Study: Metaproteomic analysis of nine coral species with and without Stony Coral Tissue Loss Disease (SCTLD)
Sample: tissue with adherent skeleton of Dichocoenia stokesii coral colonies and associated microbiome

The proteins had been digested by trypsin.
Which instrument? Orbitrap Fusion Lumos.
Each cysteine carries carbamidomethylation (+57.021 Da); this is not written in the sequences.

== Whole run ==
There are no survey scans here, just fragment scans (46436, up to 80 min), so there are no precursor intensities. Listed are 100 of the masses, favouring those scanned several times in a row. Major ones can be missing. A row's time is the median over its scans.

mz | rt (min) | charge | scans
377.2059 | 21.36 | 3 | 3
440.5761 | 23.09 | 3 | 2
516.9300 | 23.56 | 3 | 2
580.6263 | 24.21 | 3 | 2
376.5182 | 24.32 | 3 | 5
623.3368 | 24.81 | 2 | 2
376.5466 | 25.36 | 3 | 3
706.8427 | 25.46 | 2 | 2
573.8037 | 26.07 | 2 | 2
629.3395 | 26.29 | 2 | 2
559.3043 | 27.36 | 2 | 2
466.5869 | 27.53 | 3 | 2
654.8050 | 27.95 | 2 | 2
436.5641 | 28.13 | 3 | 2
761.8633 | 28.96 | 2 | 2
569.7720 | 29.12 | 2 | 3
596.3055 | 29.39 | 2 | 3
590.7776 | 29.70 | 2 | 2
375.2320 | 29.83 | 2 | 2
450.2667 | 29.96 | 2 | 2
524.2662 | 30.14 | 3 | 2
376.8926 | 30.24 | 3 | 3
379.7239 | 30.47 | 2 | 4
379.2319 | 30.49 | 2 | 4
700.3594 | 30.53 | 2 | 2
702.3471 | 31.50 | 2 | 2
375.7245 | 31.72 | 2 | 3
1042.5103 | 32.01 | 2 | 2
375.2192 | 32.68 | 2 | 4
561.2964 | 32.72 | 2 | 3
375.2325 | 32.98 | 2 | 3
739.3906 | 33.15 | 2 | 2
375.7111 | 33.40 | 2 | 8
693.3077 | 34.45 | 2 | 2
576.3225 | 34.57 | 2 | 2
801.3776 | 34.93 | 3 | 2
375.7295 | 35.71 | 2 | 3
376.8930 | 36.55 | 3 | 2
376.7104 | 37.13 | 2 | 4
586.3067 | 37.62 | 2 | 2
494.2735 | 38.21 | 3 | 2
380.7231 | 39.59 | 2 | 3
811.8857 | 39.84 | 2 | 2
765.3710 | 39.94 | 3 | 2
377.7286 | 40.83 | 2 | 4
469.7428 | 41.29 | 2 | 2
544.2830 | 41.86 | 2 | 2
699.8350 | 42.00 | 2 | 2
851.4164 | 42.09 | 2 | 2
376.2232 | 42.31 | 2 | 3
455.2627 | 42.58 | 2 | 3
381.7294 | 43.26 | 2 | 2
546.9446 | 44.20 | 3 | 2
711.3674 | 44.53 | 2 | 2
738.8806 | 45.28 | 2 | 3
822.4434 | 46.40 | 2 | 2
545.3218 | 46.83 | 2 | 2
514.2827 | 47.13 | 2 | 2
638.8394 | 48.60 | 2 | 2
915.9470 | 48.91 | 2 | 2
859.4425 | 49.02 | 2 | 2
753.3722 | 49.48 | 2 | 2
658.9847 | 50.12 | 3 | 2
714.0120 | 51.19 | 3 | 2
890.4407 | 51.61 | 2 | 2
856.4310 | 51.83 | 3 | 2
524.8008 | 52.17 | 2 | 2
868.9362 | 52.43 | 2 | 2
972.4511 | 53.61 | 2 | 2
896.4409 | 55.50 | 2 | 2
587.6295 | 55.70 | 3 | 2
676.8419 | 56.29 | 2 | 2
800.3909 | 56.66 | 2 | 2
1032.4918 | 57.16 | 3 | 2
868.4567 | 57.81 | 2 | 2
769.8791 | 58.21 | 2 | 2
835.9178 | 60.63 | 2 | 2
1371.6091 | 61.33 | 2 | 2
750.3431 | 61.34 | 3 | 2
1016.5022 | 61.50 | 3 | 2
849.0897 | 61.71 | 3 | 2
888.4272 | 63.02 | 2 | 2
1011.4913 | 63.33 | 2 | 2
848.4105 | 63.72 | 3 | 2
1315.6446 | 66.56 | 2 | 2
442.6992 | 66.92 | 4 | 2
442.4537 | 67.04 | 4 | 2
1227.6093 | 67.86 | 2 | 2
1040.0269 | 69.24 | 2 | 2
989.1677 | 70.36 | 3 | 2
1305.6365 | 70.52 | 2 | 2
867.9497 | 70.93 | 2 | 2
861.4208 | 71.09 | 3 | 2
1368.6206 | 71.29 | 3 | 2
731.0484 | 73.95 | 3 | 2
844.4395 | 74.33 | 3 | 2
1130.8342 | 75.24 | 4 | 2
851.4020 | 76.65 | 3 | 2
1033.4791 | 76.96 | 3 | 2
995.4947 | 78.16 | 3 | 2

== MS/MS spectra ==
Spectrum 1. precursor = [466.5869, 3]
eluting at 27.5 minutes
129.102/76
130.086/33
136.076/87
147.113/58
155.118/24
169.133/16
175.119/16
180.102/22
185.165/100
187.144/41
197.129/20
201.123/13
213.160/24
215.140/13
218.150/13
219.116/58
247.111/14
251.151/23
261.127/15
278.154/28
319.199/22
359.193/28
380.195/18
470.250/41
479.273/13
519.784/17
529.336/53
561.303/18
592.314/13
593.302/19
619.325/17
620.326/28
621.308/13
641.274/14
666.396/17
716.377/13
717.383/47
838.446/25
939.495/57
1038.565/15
Ranked matches:
  VIM(+15.99)VTGDHPITAK - firm
Labelled peaks: y1-H2O = 129.102; y1-NH3 = 130.086; y1 = 147.113; a2 = 185.165; int. IT-CO = 187.144; int. IT-H2O = 197.129; y2-NH3 = 201.123; b2 = 213.160; int. IT = 215.140; y2 = 218.150; int. M(+15.99)V-CO = 219.116; int. M(+15.99)V = 247.111; int. IM(+15.99) = 261.127; y3 = 319.199; y9++ = 470.250; y10++ = 519.784; y5 = 529.336; y11-CH4SO++ = 561.303; y11++ = 593.302; y6 = 666.396; y8 = 838.446; y9 = 939.495; y10 = 1038.565

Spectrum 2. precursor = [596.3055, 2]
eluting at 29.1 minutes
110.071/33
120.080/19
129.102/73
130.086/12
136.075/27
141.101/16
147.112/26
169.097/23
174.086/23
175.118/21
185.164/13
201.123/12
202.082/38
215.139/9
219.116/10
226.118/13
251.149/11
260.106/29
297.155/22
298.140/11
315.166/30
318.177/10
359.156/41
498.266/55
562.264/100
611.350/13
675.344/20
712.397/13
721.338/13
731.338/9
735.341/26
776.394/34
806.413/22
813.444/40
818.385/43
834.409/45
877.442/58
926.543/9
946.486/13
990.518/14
Ranked matches:
  NSLTTLPM(+15.99)GGGK - firm
Labelled peaks: y1-H2O = 129.102; y1-NH3 = 130.086; y1 = 147.112; a2 = 174.086; b2 = 202.082; b3-H2O = 297.155; b3-NH3 = 298.140; b3 = 315.166; y4 = 318.177; y6-CH4SO = 498.266; y6 = 562.264; y7-CH4SO = 611.350; y7 = 675.344; y8-CH4SO = 712.397; y8 = 776.394; y9-CH4SO = 813.444; y9 = 877.442; y10 = 990.518

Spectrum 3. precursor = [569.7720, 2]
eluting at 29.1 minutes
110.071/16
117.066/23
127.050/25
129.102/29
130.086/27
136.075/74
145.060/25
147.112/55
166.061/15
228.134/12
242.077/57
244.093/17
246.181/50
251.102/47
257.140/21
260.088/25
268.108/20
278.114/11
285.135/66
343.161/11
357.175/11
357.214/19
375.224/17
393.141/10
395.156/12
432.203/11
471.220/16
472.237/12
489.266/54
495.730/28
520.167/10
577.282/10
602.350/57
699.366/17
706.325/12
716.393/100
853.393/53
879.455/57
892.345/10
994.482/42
Ranked matches:
  GSDYNLNEVK - firm
Labelled peaks: a2 = 117.066; b2-H2O = 127.050; y1-H2O = 129.102; y1-NH3 = 130.086; immonium Y = 136.075; b2 = 145.060; y1 = 147.112; int. NL = 228.134; b3-H2O = 242.077; int. NE = 244.093; y2 = 246.181; b3 = 260.088; int. YN = 278.114; int. NEV = 343.161; int. LNE = 357.175; y3-H2O = 357.214; y3 = 375.224; int. DYN = 393.141; int. NLNE = 471.220; y4-NH3 = 472.237; y4 = 489.266; b5-NH3 = 520.167; y5 = 602.350; y6-NH3 = 699.366; y6 = 716.393; y7 = 879.455; y8 = 994.482

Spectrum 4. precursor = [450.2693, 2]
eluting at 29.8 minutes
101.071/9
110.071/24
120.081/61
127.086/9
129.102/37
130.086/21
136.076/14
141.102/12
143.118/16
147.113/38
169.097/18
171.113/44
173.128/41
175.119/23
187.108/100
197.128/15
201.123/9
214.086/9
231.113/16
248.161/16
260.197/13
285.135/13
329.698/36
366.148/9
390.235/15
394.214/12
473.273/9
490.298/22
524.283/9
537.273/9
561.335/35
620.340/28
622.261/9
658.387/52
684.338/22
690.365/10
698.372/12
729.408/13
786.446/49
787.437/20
Ranked matches:
  IGAPALTTR - firm
Labelled peaks: a2 = 143.118; b2 = 171.113; y1 = 175.119; y6++ = 329.698; y4-NH3 = 473.273; y4 = 490.298; y5 = 561.335; y6 = 658.387; y8 = 786.446

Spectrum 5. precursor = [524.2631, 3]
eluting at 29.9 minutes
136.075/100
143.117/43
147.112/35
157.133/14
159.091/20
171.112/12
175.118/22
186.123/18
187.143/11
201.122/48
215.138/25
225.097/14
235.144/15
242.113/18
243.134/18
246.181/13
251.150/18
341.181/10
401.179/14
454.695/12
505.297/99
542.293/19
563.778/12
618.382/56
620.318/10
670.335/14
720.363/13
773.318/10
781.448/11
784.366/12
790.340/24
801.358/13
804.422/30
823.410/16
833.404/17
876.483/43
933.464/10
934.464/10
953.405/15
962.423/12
Ranked matches:
  MKETADNYLGTTVK - good
Labelled peaks: immonium Y = 136.075; int. LG-CO = 143.117; y1 = 147.112; int. LG = 171.112; int. TV = 201.122; y2 = 246.181; y5 = 505.297; y6 = 618.382; y13++ = 720.363; b7-NH3 = 773.318; y7 = 781.448; b7 = 790.340; b8 = 953.405

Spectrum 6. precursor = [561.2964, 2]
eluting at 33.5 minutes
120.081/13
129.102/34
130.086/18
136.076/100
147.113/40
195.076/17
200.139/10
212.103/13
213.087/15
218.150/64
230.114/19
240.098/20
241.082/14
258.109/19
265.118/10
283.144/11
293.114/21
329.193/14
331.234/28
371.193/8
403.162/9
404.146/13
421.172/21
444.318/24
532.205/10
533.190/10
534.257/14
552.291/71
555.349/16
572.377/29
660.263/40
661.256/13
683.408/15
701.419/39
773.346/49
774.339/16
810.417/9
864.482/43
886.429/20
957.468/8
Ranked matches:
  QEYEQLIAK - firm
Labelled peaks: y1-H2O = 129.102; y1-NH3 = 130.086; immonium Y = 136.076; y1 = 147.113; y2-H2O = 200.139; y2 = 218.150; a2 = 230.114; b2-H2O = 240.098; b2-NH3 = 241.082; b2 = 258.109; int. EY-CO = 265.118; int. EY = 293.114; y3 = 331.234; int. EQL = 371.193; b3-H2O = 403.162; b3-NH3 = 404.146; b3 = 421.172; y4 = 444.318; b4-H2O = 532.205; b4-NH3 = 533.190; int. YEQL = 534.257; precursor-H2O++ = 552.291; y5-NH3 = 555.349; y5 = 572.377; b5-H2O = 660.263; y6-H2O = 683.408; y6 = 701.419; b6-H2O = 773.346; y7 = 864.482; b7-H2O = 886.429; b8-H2O = 957.468

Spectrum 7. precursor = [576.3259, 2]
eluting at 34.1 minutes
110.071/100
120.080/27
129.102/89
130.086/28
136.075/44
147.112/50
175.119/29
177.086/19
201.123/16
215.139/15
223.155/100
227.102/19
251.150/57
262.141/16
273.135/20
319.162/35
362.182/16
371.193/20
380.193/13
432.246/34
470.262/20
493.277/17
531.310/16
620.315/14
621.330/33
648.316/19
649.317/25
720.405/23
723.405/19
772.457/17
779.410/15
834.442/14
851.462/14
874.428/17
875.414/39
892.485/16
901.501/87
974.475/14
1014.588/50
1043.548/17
Ranked matches:
  HIEIQVLGDK - firm
Labelled peaks: immonium H = 110.071; y1-H2O = 129.102; y1-NH3 = 130.086; y1 = 147.112; a2 = 223.155; b2 = 251.150; y2 = 262.141; y3 = 319.162; b3-H2O = 362.182; int. EIQ = 371.193; b3 = 380.193; y4 = 432.246; int. EIQV = 470.262; b4 = 493.277; y5 = 531.310; b5 = 621.330; b6 = 720.405; y7 = 772.457; y8 = 901.501; y9 = 1014.588

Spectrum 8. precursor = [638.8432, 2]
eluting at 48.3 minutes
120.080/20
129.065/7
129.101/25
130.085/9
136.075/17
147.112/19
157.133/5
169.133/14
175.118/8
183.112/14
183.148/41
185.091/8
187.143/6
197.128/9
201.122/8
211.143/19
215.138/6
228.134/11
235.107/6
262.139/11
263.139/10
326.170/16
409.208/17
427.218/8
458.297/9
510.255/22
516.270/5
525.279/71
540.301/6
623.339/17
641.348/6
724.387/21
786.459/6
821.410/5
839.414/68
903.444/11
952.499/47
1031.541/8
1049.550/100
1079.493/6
Ranked matches:
  GAVPLDTLTFDK - firm
Labelled peaks: immonium F = 120.080; b2 = 129.065; y1-H2O = 129.101; y1-NH3 = 130.085; y1 = 147.112; int. VP-CO = 169.133; int. PL-CO = 183.148; int. TL-CO = 187.143; int. VP = 197.128; int. PL = 211.143; int. TL = 215.138; b3 = 228.134; y2 = 262.139; int. PLD = 326.170; y3 = 409.208; int. PLDT = 427.218; y4 = 510.255; y9-H2O++ = 516.270; y9++ = 525.279; int. PLDTL = 540.301; y5 = 623.339; int. PLDTLT = 641.348; y6 = 724.387; y7-H2O = 821.410; y7 = 839.414; y8 = 952.499; y9-H2O = 1031.541; y9 = 1049.550

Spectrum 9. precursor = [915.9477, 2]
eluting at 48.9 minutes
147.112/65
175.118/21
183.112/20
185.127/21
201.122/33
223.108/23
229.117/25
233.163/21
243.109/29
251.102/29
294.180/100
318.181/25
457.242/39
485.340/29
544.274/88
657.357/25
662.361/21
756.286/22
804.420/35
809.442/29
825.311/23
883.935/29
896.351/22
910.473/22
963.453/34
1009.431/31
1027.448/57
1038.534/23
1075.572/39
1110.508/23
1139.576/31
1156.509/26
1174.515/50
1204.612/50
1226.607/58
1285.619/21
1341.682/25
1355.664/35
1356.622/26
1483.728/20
Ranked matches:
  IAYQESTQTFGVISMR - good
Labelled peaks: y1 = 175.118; b2 = 185.127; y6 = 662.361; y7 = 809.442; y8 = 910.473; y9 = 1038.534; y10 = 1139.576; y11 = 1226.607; y12 = 1355.664; y13 = 1483.728

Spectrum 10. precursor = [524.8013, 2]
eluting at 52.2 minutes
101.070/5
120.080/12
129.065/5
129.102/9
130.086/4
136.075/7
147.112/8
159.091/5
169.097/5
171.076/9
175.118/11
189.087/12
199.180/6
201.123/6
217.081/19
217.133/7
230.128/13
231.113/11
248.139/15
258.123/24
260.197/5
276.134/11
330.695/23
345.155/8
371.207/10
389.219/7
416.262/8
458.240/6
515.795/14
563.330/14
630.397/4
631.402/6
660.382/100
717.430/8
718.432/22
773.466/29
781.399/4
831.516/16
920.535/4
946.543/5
Ranked matches:
  QFLPFLQR - firm
Labelled peaks: a1 = 101.070; immonium F = 120.080; y1 = 175.118; a2 = 248.139; b2-H2O = 258.123; b2 = 276.134; y5++ = 330.695; b3-H2O = 371.207; b3 = 389.219; y3 = 416.262; precursor-H2O++ = 515.795; y4 = 563.330; y5 = 660.382; y6 = 773.466; y7 = 920.535

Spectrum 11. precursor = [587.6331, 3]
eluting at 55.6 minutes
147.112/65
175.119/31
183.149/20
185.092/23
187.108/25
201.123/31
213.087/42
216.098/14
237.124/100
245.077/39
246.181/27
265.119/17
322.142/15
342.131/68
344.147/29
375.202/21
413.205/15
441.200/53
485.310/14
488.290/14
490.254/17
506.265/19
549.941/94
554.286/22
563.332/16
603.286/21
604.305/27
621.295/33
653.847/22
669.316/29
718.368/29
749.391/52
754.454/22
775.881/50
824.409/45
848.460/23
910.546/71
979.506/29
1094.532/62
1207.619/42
Ranked matches:
  IPDEVIDMVKDEMVK - firm
Labelled peaks: y1 = 147.112; a2 = 183.149; int. PD-CO = 185.092; int. PD = 213.087; int. DE = 245.077; y2 = 246.181; int. PDE = 342.131; int. DEV = 344.147; y6++ = 375.202; int. PDEV = 441.200; y8++ = 490.254; y4 = 506.265; y14+++ = 549.941; b5 = 554.286; y5-H2O = 603.286; y10++ = 604.305; y5 = 621.295; y11++ = 653.847; int. PDEVID = 669.316; y12++ = 718.368; y6 = 749.391; y13++ = 775.881; y14++ = 824.409; y7 = 848.460; y8 = 979.506; y9 = 1094.532; y10 = 1207.619

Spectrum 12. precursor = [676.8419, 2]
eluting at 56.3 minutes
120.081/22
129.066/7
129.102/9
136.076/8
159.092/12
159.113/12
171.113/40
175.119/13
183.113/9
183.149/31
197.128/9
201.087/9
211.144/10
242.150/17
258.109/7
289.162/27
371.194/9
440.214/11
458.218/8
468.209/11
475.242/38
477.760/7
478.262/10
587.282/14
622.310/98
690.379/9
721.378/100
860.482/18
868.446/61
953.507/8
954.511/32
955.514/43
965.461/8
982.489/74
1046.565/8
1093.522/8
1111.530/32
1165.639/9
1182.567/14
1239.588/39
Ranked matches:
  LGAENFVFWGGR - firm
Labelled peaks: immonium F = 120.081; int. GA = 129.066; immonium W = 159.092; b2 = 171.113; y1 = 175.119; int. AE = 201.087; b3 = 242.150; int. GAE = 258.109; y3 = 289.162; b4 = 371.194; y4-NH3 = 458.218; b5-NH3 = 468.209; y4 = 475.242; y5 = 622.310; y6 = 721.378; y7 = 868.446; y8-NH3 = 965.461; y8 = 982.489; y9-H2O = 1093.522; y9 = 1111.530; y10 = 1182.567; y11 = 1239.588

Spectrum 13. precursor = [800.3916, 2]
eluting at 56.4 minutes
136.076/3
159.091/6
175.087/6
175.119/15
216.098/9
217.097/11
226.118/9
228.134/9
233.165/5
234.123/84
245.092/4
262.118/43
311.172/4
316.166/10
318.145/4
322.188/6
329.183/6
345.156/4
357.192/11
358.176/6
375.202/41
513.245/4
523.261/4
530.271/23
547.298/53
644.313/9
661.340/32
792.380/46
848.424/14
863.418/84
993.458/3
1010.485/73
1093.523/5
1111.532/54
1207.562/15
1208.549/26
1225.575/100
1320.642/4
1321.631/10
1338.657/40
Ranked matches:
  NFLNTFAMNPQFR - firm
Labelled peaks: y1 = 175.119; int. NT = 216.098; int. PQ = 226.118; int. LN = 228.134; a2 = 234.123; b2-NH3 = 245.092; b2 = 262.118; int. LNT-H2O = 311.172; y2 = 322.188; int. LNT = 329.183; b3-H2O = 357.192; b3-NH3 = 358.176; b3 = 375.202; y4-NH3 = 530.271; y4 = 547.298; y5-NH3 = 644.313; y5 = 661.340; y6 = 792.380; y7 = 863.418; y8-NH3 = 993.458; y8 = 1010.485; y9-H2O = 1093.523; y9 = 1111.532; y10-H2O = 1207.562; y10-NH3 = 1208.549; y10 = 1225.575; y11-H2O = 1320.642; y11-NH3 = 1321.631; y11 = 1338.657

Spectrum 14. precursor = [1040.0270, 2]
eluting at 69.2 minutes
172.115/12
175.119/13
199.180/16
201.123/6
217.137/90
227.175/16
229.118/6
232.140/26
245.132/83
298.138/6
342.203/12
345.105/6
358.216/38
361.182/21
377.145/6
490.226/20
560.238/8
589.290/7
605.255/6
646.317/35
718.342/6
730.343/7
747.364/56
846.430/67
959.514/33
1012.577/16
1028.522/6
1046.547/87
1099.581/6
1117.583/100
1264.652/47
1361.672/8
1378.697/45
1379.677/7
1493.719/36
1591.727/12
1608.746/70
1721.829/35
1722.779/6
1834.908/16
Ranked matches:
  MILLDDNFASIVTGVEEGR - firm
Labelled peaks: y1 = 175.119; int. IL-CO = 199.180; int. SI = 201.123; a2 = 217.137; int. IL = 227.175; int. LD = 229.118; y2 = 232.140; b2 = 245.132; int. LLD = 342.203; int. DDN = 345.105; b3 = 358.216; y3 = 361.182; int. DNF = 377.145; y4 = 490.226; y5 = 589.290; y6 = 646.317; y7 = 747.364; y8 = 846.430; y9 = 959.514; y10 = 1046.547; y11-H2O = 1099.581; y11 = 1117.583; y12 = 1264.652; y13-NH3 = 1361.672; y13 = 1378.697; y14 = 1493.719; y15-NH3 = 1591.727; y15 = 1608.746; y16 = 1721.829; y17 = 1834.908

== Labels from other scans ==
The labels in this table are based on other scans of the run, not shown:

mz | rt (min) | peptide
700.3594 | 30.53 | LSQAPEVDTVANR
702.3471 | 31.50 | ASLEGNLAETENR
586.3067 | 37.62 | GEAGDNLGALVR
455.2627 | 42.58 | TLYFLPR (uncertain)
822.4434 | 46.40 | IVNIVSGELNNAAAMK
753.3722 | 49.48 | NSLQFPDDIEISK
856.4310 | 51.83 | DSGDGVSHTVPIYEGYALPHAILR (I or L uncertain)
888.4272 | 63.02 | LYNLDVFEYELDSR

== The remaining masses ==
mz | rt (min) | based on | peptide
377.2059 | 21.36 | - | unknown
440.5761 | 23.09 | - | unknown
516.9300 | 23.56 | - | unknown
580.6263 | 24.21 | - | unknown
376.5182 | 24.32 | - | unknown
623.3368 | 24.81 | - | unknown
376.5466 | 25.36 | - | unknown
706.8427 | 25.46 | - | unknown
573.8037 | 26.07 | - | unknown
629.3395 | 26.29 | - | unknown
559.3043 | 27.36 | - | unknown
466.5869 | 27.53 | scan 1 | VIM(+15.99)VTGDHPITAK
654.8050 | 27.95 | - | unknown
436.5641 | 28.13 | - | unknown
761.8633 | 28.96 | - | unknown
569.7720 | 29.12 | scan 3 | GSDYNLNEVK
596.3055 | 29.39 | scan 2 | NSLTTLPM(+15.99)GGGK
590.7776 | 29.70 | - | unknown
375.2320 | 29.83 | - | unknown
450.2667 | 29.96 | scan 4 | IGAPALTTR
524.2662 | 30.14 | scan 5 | MKETADNYLGTTVK
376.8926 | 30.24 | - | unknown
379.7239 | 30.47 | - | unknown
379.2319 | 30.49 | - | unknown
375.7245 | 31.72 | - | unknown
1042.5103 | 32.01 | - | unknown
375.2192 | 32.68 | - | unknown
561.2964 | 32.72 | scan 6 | QEYEQLIAK
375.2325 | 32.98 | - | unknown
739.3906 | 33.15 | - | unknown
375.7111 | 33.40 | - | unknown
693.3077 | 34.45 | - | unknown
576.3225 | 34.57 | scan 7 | HIEIQVLGDK
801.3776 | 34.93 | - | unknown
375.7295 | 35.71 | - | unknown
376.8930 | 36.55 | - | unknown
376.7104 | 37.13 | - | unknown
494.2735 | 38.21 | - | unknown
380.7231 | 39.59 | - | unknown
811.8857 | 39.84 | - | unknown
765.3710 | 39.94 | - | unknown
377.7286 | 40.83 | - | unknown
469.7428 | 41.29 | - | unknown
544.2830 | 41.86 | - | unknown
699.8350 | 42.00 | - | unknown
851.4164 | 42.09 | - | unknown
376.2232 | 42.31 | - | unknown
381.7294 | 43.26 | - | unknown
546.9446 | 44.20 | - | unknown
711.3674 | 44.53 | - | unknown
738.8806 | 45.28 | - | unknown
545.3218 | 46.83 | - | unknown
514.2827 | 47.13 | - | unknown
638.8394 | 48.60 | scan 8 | GAVPLDTLTFDK
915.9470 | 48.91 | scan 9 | IAYQESTQTFGVISMR
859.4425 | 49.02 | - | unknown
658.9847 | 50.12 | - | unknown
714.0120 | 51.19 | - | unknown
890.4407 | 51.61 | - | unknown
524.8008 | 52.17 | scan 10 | QFLPFLQR
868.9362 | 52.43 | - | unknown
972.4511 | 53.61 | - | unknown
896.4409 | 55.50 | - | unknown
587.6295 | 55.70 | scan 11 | IPDEVIDMVKDEMVK
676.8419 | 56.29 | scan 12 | LGAENFVFWGGR
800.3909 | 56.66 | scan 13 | NFLNTFAMNPQFR
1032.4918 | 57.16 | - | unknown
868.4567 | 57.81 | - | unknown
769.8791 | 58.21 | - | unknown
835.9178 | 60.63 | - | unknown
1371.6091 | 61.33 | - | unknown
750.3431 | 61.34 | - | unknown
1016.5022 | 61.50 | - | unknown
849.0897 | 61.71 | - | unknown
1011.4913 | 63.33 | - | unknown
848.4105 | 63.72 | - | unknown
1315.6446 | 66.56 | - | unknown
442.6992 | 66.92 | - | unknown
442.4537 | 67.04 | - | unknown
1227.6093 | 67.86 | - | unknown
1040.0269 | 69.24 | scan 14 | MILLDDNFASIVTGVEEGR
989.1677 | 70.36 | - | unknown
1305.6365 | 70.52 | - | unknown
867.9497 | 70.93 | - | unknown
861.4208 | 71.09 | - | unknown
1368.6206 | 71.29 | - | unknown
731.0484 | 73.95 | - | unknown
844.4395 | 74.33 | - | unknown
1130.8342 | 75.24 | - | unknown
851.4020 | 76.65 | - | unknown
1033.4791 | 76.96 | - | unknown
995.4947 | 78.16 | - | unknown